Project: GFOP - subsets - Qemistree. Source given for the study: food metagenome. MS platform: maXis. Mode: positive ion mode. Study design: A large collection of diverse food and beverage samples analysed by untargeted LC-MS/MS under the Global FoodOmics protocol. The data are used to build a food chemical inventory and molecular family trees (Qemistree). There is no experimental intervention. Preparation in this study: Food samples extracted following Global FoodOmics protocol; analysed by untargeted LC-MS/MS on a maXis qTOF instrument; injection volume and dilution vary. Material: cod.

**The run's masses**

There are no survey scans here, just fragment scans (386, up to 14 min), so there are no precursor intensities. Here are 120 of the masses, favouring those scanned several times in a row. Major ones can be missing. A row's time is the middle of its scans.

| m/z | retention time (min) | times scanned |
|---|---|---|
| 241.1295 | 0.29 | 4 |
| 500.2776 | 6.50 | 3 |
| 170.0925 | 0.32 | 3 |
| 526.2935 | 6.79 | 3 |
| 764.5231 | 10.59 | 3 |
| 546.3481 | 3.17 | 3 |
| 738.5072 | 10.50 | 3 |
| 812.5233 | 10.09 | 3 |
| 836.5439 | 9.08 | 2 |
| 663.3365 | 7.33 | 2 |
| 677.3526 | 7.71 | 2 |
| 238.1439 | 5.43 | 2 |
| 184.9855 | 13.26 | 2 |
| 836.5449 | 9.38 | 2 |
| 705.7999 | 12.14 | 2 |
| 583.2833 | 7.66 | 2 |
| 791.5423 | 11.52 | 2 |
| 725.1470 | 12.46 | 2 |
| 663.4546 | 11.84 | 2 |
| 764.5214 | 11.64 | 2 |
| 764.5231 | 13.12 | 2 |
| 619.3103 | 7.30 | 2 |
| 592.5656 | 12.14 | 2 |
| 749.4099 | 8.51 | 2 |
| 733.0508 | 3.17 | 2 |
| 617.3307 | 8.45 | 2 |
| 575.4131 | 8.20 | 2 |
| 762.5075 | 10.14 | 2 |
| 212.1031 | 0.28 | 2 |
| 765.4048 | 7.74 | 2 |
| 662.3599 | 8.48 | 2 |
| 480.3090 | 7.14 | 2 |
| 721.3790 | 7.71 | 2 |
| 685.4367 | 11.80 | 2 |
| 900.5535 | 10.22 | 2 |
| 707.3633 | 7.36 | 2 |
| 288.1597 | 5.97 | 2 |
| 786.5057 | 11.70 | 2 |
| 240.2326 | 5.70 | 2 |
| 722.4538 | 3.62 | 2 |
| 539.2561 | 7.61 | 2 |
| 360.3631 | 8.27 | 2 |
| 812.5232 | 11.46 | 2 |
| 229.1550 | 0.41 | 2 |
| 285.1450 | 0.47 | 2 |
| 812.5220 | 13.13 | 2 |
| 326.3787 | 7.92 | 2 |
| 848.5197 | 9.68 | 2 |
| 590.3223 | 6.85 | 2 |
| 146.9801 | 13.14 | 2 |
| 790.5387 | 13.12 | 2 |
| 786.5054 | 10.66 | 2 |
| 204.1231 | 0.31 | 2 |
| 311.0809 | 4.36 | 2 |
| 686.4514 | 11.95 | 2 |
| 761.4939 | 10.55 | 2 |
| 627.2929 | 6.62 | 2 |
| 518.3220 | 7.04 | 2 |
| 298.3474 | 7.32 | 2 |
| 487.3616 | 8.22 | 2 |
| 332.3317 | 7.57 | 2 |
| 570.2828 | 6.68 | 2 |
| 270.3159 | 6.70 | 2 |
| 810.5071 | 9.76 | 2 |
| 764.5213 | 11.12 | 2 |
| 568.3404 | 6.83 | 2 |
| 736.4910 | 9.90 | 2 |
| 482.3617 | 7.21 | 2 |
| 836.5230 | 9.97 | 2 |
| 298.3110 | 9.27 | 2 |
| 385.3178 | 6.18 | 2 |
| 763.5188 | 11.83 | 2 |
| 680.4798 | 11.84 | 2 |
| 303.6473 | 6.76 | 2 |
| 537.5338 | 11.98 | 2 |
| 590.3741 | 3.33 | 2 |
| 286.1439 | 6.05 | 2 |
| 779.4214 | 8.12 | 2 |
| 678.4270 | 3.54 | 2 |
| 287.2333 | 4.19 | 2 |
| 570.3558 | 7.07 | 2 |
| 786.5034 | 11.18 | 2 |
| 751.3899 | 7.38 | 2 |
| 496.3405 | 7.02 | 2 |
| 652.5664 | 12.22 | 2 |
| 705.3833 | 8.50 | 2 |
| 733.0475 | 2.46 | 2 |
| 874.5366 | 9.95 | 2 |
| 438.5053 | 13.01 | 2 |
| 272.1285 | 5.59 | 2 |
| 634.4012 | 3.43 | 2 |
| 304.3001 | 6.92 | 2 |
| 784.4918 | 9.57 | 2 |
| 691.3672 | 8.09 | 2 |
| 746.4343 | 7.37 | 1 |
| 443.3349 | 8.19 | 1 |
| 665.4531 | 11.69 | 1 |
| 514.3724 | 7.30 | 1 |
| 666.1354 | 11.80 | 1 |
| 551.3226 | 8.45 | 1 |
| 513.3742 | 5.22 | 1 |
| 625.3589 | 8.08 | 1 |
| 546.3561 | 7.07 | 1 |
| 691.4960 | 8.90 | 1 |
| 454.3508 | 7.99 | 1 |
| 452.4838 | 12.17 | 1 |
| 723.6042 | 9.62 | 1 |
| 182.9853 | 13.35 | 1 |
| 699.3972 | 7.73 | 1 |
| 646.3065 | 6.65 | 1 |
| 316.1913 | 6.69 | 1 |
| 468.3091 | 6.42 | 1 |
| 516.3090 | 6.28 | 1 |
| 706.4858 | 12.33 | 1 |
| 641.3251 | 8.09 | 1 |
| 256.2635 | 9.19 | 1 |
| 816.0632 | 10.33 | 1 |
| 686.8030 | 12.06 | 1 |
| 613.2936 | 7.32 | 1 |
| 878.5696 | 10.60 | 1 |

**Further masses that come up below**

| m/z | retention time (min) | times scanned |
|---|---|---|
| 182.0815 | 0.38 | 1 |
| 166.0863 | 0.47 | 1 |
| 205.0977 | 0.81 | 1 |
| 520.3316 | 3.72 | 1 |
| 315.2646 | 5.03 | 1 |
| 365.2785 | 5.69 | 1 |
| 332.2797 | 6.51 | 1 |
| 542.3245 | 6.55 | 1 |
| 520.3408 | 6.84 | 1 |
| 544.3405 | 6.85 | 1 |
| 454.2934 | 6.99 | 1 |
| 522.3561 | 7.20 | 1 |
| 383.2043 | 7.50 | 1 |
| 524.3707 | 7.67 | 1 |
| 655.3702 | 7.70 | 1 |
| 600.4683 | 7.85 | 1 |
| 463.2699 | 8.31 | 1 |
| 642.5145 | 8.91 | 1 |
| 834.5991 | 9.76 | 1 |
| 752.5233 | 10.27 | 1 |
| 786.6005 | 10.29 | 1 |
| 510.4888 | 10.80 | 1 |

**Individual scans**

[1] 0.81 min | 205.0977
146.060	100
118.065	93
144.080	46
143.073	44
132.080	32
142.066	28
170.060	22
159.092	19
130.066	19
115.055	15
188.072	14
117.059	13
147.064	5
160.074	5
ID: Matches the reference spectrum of Tryptophan. Formula C11H12N2O2, ion [M+H]+, structure NC(Cc1c[nH]c2ccccc12)C(=O)O. Class: Organoheterocyclic compounds > Indoles and derivatives.
Peak assignments: 170.060: C11H8NO+ (H2O + NH3 lost); 159.092: C10H11N2+ tryptophan immonium; 146.060: C9H8NO+ (C2H5NO lost); 144.080: C10H10N+ (CH3NO2 lost); 143.073: C10H9N+•; 132.080: C9H10N+ (C2H3NO2 lost); 130.066: C9H8N+ indolylmethyl (quinolinium); 118.065: C8H8N+ (C3H5NO2 lost); 115.055: C9H7+ (C2H6N2O2 lost)

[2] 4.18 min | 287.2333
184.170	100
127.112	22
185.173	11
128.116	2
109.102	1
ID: [M+H]+ of C15H30N2O3, probably carboxymethyl-dimethyl-[3-(octanoylamino)propyl]azanium, CCCCCCCC(=O)NCCC[N+](C)(C)CC(=O)[O-].
Peak assignments: 184.170: C11H22NO+ (C4H9NO2 lost); 127.112: C8H15O+ (C7H16N2O2 lost)
Possible structures for C15H30N2O3 [M+H]+ (probability): carboxymethyl-dimethyl-[3-(octanoylamino)propyl]azanium, CCCCCCCC(=O)NCCC[N+](C)(C)CC(=O)[O-] 0.82; not listed 0.18

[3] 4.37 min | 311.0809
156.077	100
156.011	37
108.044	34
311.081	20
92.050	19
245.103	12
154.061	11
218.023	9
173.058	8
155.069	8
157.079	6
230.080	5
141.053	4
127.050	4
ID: [M+H]+ of C12H14N4O4S, probably Sulfadimethoxine, COc1cc(NS(=O)(=O)c2ccc(N)cc2)nc(OC)n1. Likely class: Benzene and substituted derivatives.
Peak assignments: 311.081: C12H15N4O4S+ precursor; 245.103: C12H13N4O2+ (H2O2S lost); 218.023: C6H8N3O4S+ (C6H7N lost); 156.077: C6H10N3O2+ (C6H5NO2S lost); 156.011: C6H6NO2S+ (C6H9N3O2 lost); 154.061: C6H8N3O2+ (C6H7NO2S lost); 108.044: C6H6NO+; 92.050: C6H6N+
Possible structures for C12H14N4O4S [M+H]+ (probability): Sulfadimethoxine, COc1cc(NS(=O)(=O)c2ccc(N)cc2)nc(OC)n1 0.79; sulphamoprine, COc1cc(OC)nc(NS(=O)(=O)c2ccc(N)cc2)n1 0.09; Sulfadoxine, COc1ncnc(NS(=O)(=O)c2ccc(N)cc2)c1OC 0.05; not listed 0.07

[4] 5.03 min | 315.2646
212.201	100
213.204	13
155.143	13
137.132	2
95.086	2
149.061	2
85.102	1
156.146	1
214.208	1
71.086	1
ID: [M+H]+ of C17H34N2O3; best candidate, uncertain: 2-[3-(decanoylamino)propyl-dimethylazaniumyl]acetate, CCCCCCCCCC(=O)NCCC[N+](C)(C)CC(=O)[O-].
Peak assignments: 212.201: C13H26NO+ (C4H9NO2 lost); 155.143: C10H19O+ (C7H16N2O2 lost)
Possible structures for C17H34N2O3 [M+H]+ (probability): 2-[3-(decanoylamino)propyl-dimethylazaniumyl]acetate, CCCCCCCCCC(=O)NCCC[N+](C)(C)CC(=O)[O-] 0.54; not listed 0.46

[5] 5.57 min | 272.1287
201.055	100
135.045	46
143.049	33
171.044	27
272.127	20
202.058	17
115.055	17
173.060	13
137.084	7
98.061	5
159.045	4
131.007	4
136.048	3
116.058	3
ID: [M+H]+, C16H17NO3, O=C(C=CC=Cc1ccc2c(c1)OCO2)N1CCCC1, Piperyline [level 2].
Peak assignments: 272.127: C16H18NO3+ precursor; 201.055: C12H9O3+ (C4H9N lost); 173.060: C11H9O2+ (C5H9NO lost); 171.044: C11H7O2+ (C5H11NO lost); 143.049: C10H7O+ (C6H11NO2 lost); 135.045: C8H7O2+ (C8H11NO lost); 115.055: C9H7+ (C7H11NO3 lost); 98.061: C5H8NO+ (C11H10O2 lost)

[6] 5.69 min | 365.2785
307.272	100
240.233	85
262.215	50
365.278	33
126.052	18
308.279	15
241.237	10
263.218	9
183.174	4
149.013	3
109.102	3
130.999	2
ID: [M+Na]+ of C19H38N2O3: Lauramidopropyl betaine, CCCCCCCCCCCC(=O)NCCC[N+](C)(C)CC(=O)[O-], or an isomer much like it.
Peak assignments: 365.278: C19H38N2NaO3+ precursor; 307.272: C17H36N2NaO+ (C2H2O2 lost); 262.215: C15H29NNaO+ (C4H9NO2 lost); 240.233: C15H30NO+ (C4H8NNaO2 lost); 126.052: C4H9NNaO2+

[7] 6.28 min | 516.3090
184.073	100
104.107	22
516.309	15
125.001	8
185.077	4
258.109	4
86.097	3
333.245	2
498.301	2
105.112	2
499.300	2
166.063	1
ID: Level 3: LPC 18:4 | C26H46NO7P | [M+H]+. Double-bond position and branching are not determined.
Peak assignments: 516.309: C26H47NO7P+ precursor; 184.073: C5H15NO4P+; 125.001: C2H6O4P+; 104.107: C5H14NO+

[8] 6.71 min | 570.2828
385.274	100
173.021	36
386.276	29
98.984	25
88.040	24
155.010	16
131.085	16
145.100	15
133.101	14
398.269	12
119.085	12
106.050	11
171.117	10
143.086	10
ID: LPS 22:6, C28H44NO9P, [M+H]+ (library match). Compound class: lysophosphatidylserine.
Peak assignments: 398.269: C25H36NO3+ (C3H9O6P lost); 385.274: C25H37O3+ (C3H8NO6P lost); 173.021: C3H10O6P+; 171.117: C13H15+; 155.010: C3H8O5P+; 143.086: C11H11+; 133.101: C10H13+; 131.085: C10H11+; 119.085: C9H11+; 106.050: C3H8NO3+; 98.984: H4O4P+

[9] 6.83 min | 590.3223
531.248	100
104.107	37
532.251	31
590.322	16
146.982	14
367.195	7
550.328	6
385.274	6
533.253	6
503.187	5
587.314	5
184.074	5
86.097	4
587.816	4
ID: Tentatively the lipid LPC 22:6 (C30H50NO7P, [M+Na]+).
Peak assignments: 531.248: C27H41NaO7P+ (C3H9N lost); 385.274: C25H37O3+; 146.982: C2H5NaO4P+; 104.107: C5H14NO+; 86.097: C5H12N+

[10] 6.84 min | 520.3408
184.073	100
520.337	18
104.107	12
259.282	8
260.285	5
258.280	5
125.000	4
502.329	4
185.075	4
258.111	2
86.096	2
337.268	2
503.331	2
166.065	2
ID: Fragments are those of a lysophosphatidylcholine. Mass fits LPC 18:2, C26H50NO7P, as [M+H]+.
Peak assignments: 520.337: C26H51NO7P+ precursor; 502.329: C26H49NO6P+ (H2O lost); 258.280: C16H36NO+; 184.073: C5H15NO4P+; 125.000: C2H6O4P+; 104.107: C5H14NO+

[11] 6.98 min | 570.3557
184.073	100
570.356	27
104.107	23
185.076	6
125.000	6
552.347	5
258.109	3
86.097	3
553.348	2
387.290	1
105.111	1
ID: Fragments are those of a lysophosphatidylcholine. Mass fits LPC 22:5, C30H52NO7P, as [M+H]+.
Peak assignments: 570.356: C30H53NO7P+ precursor; 552.347: C30H51NO6P+ (H2O lost); 184.073: C5H15NO4P+; 125.000: C2H6O4P+; 104.107: C5H14NO+

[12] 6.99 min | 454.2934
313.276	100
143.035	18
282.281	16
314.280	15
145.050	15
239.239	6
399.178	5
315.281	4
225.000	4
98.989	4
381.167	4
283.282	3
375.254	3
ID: Fragments are those of a lysophosphatidylethanolamine. Mass fits LPE 16:0, C21H44NO7P, as [M+H]+.
Peak assignments: 145.050: C6H9O4+; 143.035: C6H7O4+

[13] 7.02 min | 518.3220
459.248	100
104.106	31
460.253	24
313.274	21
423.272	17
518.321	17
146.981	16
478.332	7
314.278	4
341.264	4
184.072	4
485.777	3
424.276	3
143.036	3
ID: Lipid LPC 16:0 (C24H50NO7P, [M+Na]+); chains and positions are not fixed.
Peak assignments: 459.248: C21H41NaO7P+ (C3H9N lost); 313.274: C19H37O3+; 146.981: C2H5NaO4P+; 104.106: C5H14NO+

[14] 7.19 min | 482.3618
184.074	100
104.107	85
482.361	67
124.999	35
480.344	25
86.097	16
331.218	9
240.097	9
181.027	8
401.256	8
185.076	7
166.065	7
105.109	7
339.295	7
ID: Tentative: LPC O-16:0 (C24H52NO6P, [M+H]+). Compound class: ether lysophosphatidylcholine.
Peak assignments: 482.361: C24H53NO6P+ precursor; 184.074: C5H15NO4P+; 124.999: C2H6O4P+; 104.107: C5H14NO+; 86.097: C5H12N+

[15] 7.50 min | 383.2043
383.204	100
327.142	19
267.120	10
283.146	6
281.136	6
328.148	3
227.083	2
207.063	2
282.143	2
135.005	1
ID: [M+Na]+ of C18H32O7; best candidate, uncertain: Tributyl citrate, CCCCOC(=O)CC(O)(CC(=O)OCCCC)C(=O)OCCCC. Likely class: Carboxylic acids and derivatives.
Peak assignments: 383.204: C18H32NaO7+ precursor; 327.142: C14H24NaO7+ (C4H8 lost); 281.136: C13H22NaO5+ (C5H10O2 lost); 267.120: C12H20NaO5+ (C6H12O2 lost); 207.063: C9H12NaO4+ (C9H20O3 lost); 135.005: C5H4NaO3+
Possible structures for C18H32O7 [M+Na]+ (probability): Tributyl citrate, CCCCOC(=O)CC(O)(CC(=O)OCCCC)C(=O)OCCCC 0.67; tris(2-methylpropyl) 2-hydroxypropane-1,2,3-tricarboxylate, CC(C)COC(=O)CC(O)(CC(=O)OCC(C)C)C(=O)OCC(C)C 0.14; dibutyl 2-(1-butylperoxyethenyl)-2-hydroxybutanedioate, C=C(OOCCCC)C(O)(CC(=O)OCCCC)C(=O)OCCCC 0.06; not listed 0.13

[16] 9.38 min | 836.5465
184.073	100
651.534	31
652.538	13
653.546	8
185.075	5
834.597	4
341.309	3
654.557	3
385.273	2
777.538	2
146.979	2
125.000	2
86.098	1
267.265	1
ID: phosphatidylserine; PS 40:6; C46H78NO10P; [M+H]+.

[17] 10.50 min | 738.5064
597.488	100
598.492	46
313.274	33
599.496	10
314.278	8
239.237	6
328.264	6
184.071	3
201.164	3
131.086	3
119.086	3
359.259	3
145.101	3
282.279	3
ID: Lipid: PE 36:5 (C41H72NO8P, [M+H]+).
Peak assignments: 597.488: C39H65O4+ (C2H8NO4P lost); 328.264: C22H34NO+; 313.274: C19H37O3+; 239.237: C16H31O+

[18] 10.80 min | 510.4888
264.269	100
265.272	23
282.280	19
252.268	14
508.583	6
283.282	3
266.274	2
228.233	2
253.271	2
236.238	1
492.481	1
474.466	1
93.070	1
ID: Lipid: Cer 18:1;O2/14:0 (C32H63NO3, [M+H]+). Double-bond positions are not determined.
Peak assignments: 282.280: C18H36NO+; 264.269: C18H34N+; 252.268: C17H34N+

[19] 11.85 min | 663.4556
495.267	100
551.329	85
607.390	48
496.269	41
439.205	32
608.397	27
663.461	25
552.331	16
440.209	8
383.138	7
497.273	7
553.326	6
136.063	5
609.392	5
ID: [M+H]+, C42H63O4P, CC(C)(C)c1ccc(OP(=O)(Oc2ccc(C(C)(C)C)cc2C(C)(C)C)Oc2ccc(C(C)(C)C)cc2C(C)(C)C)c(C(C)(C)C)c1, Tris(2,4-di-tert-butylphenyl)phosphate [level 2] A positional isomer or stereoisomer could give the same spectrum. Belongs to Organic phosphoric acids and derivatives.
Peak assignments: 663.461: C42H64O4P+ precursor; 607.390: C38H56O4P+ (C4H8 lost); 551.329: C34H48O4P+ (C8H16 lost); 495.267: C30H40O4P+ (C12H24 lost); 439.205: C26H32O4P+

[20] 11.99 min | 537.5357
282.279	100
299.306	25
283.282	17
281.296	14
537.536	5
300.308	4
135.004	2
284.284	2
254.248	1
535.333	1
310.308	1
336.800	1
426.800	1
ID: [M+H]+ of C34H68N2O2; a weak lead is N-[2-(hexadecanoylamino)ethyl]hexadecanamide, CCCCCCCCCCCCCCCC(=O)NCCNC(=O)CCCCCCCCCCCCCCC or something close to it. Likely class: Fatty Acyls.
Peak assignments: 537.536: C34H69N2O2+ precursor; 299.306: C18H39N2O+; 282.279: C18H36NO+; 281.296: C18H37N2+

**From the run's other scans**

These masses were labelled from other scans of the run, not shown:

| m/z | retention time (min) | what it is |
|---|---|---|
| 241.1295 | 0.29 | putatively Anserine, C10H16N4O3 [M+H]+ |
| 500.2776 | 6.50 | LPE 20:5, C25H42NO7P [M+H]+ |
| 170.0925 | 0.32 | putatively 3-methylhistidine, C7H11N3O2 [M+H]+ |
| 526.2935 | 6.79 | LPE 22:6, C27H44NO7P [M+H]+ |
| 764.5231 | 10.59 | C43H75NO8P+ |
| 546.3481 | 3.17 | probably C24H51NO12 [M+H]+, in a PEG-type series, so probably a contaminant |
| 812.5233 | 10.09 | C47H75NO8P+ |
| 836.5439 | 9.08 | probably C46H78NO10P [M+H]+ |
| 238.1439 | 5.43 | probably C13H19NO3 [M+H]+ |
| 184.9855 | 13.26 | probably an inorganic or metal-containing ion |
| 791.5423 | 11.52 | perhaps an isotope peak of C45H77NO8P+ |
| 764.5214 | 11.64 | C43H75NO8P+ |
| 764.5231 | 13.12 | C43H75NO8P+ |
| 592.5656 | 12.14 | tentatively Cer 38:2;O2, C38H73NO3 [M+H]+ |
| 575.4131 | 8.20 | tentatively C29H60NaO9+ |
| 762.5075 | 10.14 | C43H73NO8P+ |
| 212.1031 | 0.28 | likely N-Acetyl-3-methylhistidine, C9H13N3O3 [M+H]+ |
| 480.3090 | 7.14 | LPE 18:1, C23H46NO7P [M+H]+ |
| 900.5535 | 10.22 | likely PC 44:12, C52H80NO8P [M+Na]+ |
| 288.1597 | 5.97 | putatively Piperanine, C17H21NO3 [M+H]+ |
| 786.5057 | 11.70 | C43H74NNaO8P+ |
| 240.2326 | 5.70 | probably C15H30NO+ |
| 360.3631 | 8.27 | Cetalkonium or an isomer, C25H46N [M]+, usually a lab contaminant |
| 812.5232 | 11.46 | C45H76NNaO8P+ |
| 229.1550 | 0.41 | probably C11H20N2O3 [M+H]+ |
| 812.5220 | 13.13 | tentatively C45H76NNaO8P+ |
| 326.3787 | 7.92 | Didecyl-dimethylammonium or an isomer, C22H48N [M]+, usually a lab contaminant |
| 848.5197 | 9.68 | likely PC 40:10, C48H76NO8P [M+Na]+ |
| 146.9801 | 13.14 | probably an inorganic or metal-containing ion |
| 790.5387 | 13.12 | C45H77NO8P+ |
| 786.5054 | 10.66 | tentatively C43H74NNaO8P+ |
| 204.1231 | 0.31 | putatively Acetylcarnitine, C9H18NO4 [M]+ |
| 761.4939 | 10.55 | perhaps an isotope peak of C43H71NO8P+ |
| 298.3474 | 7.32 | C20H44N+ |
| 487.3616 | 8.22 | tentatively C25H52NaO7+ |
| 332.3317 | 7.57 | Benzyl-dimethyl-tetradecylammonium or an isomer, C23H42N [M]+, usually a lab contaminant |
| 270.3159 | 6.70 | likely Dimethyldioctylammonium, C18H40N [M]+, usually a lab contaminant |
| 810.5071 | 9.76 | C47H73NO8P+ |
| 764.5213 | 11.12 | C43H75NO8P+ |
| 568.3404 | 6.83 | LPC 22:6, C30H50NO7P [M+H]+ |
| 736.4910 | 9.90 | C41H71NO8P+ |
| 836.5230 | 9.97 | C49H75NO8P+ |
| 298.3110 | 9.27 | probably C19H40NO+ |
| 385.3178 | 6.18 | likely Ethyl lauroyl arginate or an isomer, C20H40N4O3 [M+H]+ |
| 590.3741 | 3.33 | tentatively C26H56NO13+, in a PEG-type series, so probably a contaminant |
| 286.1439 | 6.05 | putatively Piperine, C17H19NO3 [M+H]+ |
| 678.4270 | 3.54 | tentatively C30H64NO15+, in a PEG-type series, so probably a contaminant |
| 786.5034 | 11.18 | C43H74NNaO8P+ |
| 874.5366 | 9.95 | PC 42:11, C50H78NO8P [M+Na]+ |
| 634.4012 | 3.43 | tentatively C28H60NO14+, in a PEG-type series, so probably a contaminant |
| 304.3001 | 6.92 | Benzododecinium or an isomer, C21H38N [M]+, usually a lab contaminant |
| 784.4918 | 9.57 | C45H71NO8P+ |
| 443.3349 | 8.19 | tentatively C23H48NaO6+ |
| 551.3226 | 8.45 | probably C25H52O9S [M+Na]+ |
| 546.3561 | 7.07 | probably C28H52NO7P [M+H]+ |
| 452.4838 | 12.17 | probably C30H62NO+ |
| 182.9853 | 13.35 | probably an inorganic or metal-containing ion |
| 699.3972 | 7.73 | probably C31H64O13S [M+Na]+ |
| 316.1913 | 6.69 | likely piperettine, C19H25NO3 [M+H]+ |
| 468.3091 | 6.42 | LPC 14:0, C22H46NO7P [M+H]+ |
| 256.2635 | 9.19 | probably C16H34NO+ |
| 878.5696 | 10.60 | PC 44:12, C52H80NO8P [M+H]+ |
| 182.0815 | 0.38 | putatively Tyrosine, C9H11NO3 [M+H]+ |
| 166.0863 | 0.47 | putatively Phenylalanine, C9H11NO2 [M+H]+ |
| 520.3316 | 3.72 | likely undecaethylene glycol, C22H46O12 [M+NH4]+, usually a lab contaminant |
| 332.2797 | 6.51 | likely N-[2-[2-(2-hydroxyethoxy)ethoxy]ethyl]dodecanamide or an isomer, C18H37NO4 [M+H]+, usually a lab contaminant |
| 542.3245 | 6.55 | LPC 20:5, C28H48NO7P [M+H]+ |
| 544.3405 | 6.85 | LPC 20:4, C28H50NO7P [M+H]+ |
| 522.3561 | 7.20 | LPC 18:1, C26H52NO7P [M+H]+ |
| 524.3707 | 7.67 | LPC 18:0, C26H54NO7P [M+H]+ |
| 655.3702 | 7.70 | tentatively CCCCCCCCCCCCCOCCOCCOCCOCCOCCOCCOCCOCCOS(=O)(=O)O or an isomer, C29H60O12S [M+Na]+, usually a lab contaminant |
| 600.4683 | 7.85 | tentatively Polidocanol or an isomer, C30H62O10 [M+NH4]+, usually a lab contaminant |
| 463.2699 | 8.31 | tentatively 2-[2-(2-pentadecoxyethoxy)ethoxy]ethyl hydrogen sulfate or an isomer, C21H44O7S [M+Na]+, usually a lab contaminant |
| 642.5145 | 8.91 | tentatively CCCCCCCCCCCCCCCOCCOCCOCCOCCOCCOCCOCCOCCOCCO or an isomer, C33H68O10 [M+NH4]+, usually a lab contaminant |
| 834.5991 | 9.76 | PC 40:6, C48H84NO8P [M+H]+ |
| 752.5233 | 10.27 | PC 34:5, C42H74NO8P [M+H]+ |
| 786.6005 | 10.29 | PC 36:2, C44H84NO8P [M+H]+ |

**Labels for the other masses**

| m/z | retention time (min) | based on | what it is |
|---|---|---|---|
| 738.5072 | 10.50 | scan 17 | PE 36:5, C41H72NO8P [M+H]+ |
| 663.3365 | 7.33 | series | likely an ethoxylated polymer, one of a series 44.026 Da apart in neutral mass |
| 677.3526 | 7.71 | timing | probably [M+2Na-H]+ of the molecule that gives 655.3702 (C29H60O12S), usually a lab contaminant |
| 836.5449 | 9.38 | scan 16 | PS 40:6, C46H78NO10P [M+H]+ |
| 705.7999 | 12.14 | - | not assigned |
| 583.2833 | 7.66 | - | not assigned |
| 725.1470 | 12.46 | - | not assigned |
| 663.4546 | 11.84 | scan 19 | putatively Tris(2,4-di-tert-butylphenyl)phosphate, C42H63O4P [M+H]+, usually a lab contaminant |
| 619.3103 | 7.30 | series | likely an ethoxylated polymer, one of a series 44.026 Da apart in neutral mass |
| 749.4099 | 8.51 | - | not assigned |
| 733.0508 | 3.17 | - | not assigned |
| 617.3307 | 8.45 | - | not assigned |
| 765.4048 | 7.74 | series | likely an ethoxylated polymer, one of a series 44.026 Da apart in neutral mass |
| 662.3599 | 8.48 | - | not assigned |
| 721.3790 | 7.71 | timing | probably [M+2Na-H]+ of the molecule that gives 699.3972 (C31H64O13S) |
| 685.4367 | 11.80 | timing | probably [M+Na]+ of the molecule that gives 663.4546 (putatively Tris(2,4-di-tert-butylphenyl)phosphate), usually a lab contaminant |
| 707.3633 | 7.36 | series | likely an ethoxylated polymer, one of a series 44.026 Da apart in neutral mass |
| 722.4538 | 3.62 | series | likely an ethoxylated polymer, one of a series 44.026 Da apart in neutral mass |
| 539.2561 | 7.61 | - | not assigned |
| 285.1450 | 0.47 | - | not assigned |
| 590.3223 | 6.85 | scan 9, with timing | probably [M+Na]+ of the molecule that gives 568.3404 (LPC 22:6) |
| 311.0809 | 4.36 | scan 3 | likely Sulfadimethoxine, C12H14N4O4S [M+H]+, often an added standard |
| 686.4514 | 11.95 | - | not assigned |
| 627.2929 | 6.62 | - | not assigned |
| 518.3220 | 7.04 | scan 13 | LPC 16:0, C24H50NO7P [M+Na]+ |
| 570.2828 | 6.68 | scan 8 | putatively LPS 22:6, C28H44NO9P [M+H]+ |
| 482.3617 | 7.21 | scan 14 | tentatively LPC O-16:0 or an isomer, C24H52NO6P [M+H]+ |
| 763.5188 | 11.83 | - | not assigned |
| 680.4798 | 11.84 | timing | probably [M+NH4]+ of the molecule that gives 663.4546 (putatively Tris(2,4-di-tert-butylphenyl)phosphate), usually a lab contaminant |
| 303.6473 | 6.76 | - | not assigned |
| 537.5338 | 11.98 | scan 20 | tentatively N-[2-(hexadecanoylamino)ethyl]hexadecanamide or an isomer, C34H68N2O2 [M+H]+, usually a lab contaminant |
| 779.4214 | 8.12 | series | likely an ethoxylated polymer, one of a series 44.026 Da apart in neutral mass |
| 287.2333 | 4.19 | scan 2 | likely carboxymethyl-dimethyl-[3-(octanoylamino)propyl]azanium, C15H30N2O3 [M+H]+, usually a lab contaminant |
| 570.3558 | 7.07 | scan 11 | LPC 22:5, C30H52NO7P [M+H]+ |
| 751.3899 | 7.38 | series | likely an ethoxylated polymer, one of a series 44.026 Da apart in neutral mass |
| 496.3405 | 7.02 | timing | probably [M+H]+ of the molecule that gives 518.3220 (LPC 16:0) |
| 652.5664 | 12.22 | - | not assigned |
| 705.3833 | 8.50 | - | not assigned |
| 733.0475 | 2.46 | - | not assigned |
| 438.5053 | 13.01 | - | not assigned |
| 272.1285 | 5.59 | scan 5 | putatively Piperyline, C16H17NO3 [M+H]+ |
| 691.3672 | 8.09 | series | likely an ethoxylated polymer, one of a series 44.026 Da apart in neutral mass |
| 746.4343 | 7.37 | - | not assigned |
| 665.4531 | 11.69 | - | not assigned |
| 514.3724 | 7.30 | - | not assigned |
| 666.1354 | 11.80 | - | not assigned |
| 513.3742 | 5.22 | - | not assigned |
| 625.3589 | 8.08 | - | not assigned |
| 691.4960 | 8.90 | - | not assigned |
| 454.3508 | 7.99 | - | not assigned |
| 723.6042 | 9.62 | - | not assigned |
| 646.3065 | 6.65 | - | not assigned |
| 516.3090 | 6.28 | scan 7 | LPC 18:4, C26H46NO7P [M+H]+ |
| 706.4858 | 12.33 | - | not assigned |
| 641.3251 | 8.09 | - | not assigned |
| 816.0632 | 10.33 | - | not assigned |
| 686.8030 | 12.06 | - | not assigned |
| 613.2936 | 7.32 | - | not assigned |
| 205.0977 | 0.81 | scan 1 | putatively Tryptophan, C11H12N2O2 [M+H]+ |
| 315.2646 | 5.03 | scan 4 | tentatively 2-[3-(decanoylamino)propyl-dimethylazaniumyl]acetate, C17H34N2O3 [M+H]+, usually a lab contaminant |
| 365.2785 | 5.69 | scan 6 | Lauramidopropyl betaine or an isomer, C19H38N2O3 [M+Na]+, usually a lab contaminant |
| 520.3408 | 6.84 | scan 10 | LPC 18:2, C26H50NO7P [M+H]+ |
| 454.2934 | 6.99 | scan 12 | LPE 16:0, C21H44NO7P [M+H]+ |
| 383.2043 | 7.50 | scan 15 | tentatively Tributyl citrate, C18H32O7 [M+Na]+, usually a lab contaminant |
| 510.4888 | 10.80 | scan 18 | Cer 18:1;O2/14:0, C32H63NO3 [M+H]+ |

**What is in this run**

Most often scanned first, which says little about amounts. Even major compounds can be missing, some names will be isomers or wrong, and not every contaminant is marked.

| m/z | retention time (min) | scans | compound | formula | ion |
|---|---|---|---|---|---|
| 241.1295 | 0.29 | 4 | putatively Anserine | C10H16N4O3 | [M+H]+ |
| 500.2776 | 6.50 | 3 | LPE 20:5 | C25H42NO7P | [M+H]+ |
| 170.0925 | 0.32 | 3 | putatively 3-methylhistidine | C7H11N3O2 | [M+H]+ |
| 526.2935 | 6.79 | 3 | LPE 22:6 | C27H44NO7P | [M+H]+ |
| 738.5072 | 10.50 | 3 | PE 36:5 | C41H72NO8P | [M+H]+ |
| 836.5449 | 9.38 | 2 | PS 40:6 | C46H78NO10P | [M+H]+ |
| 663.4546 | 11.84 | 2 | putatively Tris(2,4-di-tert-butylphenyl)phosphate, usually a lab contaminant | C42H63O4P | [M+H]+ |
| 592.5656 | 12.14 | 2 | tentatively Cer 38:2;O2 | C38H73NO3 | [M+H]+ |
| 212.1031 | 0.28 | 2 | likely N-Acetyl-3-methylhistidine | C9H13N3O3 | [M+H]+ |
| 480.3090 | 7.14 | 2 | LPE 18:1 | C23H46NO7P | [M+H]+ |
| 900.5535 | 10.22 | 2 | likely PC 44:12 | C52H80NO8P | [M+Na]+ |
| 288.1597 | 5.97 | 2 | putatively Piperanine | C17H21NO3 | [M+H]+ |
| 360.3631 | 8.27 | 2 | Cetalkonium or an isomer, usually a lab contaminant | C25H46N | [M]+ |
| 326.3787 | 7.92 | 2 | Didecyl-dimethylammonium or an isomer, usually a lab contaminant | C22H48N | [M]+ |
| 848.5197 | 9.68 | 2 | likely PC 40:10 | C48H76NO8P | [M+Na]+ |
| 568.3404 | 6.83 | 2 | LPC 22:6 | C30H50NO7P | [M+H]+ |
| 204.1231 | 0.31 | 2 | putatively Acetylcarnitine | C9H18NO4 | [M]+ |
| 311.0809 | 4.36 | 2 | likely Sulfadimethoxine, often an added standard | C12H14N4O4S | [M+H]+ |
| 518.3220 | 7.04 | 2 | LPC 16:0 | C24H50NO7P | [M+Na]+ |
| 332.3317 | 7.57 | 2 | Benzyl-dimethyl-tetradecylammonium or an isomer, usually a lab contaminant | C23H42N | [M]+ |
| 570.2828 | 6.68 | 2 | putatively LPS 22:6 | C28H44NO9P | [M+H]+ |
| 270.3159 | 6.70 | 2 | likely Dimethyldioctylammonium, usually a lab contaminant | C18H40N | [M]+ |
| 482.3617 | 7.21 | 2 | tentatively LPC O-16:0 or an isomer | C24H52NO6P | [M+H]+ |
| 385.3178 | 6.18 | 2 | likely Ethyl lauroyl arginate or an isomer | C20H40N4O3 | [M+H]+ |
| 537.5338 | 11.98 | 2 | tentatively N-[2-(hexadecanoylamino)ethyl]hexadecanamide or an isomer, usually a lab contaminant | C34H68N2O2 | [M+H]+ |
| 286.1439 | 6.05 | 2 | putatively Piperine | C17H19NO3 | [M+H]+ |
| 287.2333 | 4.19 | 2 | likely carboxymethyl-dimethyl-[3-(octanoylamino)propyl]azanium, usually a lab contaminant | C15H30N2O3 | [M+H]+ |
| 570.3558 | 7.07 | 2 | LPC 22:5 | C30H52NO7P | [M+H]+ |
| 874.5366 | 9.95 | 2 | PC 42:11 | C50H78NO8P | [M+Na]+ |
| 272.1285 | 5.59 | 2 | putatively Piperyline | C16H17NO3 | [M+H]+ |
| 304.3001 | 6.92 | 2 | Benzododecinium or an isomer, usually a lab contaminant | C21H38N | [M]+ |
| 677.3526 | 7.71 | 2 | tentatively CCCCCCCCCCCCCOCCOCCOCCOCCOCCOCCOCCOCCOS(=O)(=O)O or an isomer, usually a lab contaminant | C29H60O12S | probably [M+2Na-H]+ |
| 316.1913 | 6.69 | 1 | likely piperettine | C19H25NO3 | [M+H]+ |
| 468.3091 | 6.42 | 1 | LPC 14:0 | C22H46NO7P | [M+H]+ |
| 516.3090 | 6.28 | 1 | LPC 18:4 | C26H46NO7P | [M+H]+ |
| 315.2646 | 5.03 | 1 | tentatively 2-[3-(decanoylamino)propyl-dimethylazaniumyl]acetate, usually a lab contaminant | C17H34N2O3 | [M+H]+ |
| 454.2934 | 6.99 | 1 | LPE 16:0 | C21H44NO7P | [M+H]+ |
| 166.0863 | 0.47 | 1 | putatively Phenylalanine | C9H11NO2 | [M+H]+ |
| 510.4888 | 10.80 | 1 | Cer 18:1;O2/14:0 | C32H63NO3 | [M+H]+ |
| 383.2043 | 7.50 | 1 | tentatively Tributyl citrate, usually a lab contaminant | C18H32O7 | [M+Na]+ |
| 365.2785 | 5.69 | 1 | Lauramidopropyl betaine or an isomer, usually a lab contaminant | C19H38N2O3 | [M+Na]+ |
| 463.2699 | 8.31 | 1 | tentatively 2-[2-(2-pentadecoxyethoxy)ethoxy]ethyl hydrogen sulfate or an isomer, usually a lab contaminant | C21H44O7S | [M+Na]+ |
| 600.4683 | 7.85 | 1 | tentatively Polidocanol or an isomer, usually a lab contaminant | C30H62O10 | [M+NH4]+ |
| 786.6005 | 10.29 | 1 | PC 36:2 | C44H84NO8P | [M+H]+ |
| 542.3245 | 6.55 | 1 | LPC 20:5 | C28H48NO7P | [M+H]+ |
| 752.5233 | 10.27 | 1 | PC 34:5 | C42H74NO8P | [M+H]+ |
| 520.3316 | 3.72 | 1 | likely undecaethylene glycol, usually a lab contaminant | C22H46O12 | [M+NH4]+ |
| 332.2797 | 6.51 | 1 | likely N-[2-[2-(2-hydroxyethoxy)ethoxy]ethyl]dodecanamide or an isomer, usually a lab contaminant | C18H37NO4 | [M+H]+ |
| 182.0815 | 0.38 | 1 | putatively Tyrosine | C9H11NO3 | [M+H]+ |
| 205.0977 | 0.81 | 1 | putatively Tryptophan | C11H12N2O2 | [M+H]+ |
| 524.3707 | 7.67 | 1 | LPC 18:0 | C26H54NO7P | [M+H]+ |
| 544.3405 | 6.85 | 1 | LPC 20:4 | C28H50NO7P | [M+H]+ |
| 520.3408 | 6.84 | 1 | LPC 18:2 | C26H50NO7P | [M+H]+ |
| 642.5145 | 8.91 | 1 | tentatively CCCCCCCCCCCCCCCOCCOCCOCCOCCOCCOCCOCCOCCOCCO or an isomer, usually a lab contaminant | C33H68O10 | [M+NH4]+ |
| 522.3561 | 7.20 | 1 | LPC 18:1 | C26H52NO7P | [M+H]+ |
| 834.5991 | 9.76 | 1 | PC 40:6 | C48H84NO8P | [M+H]+ |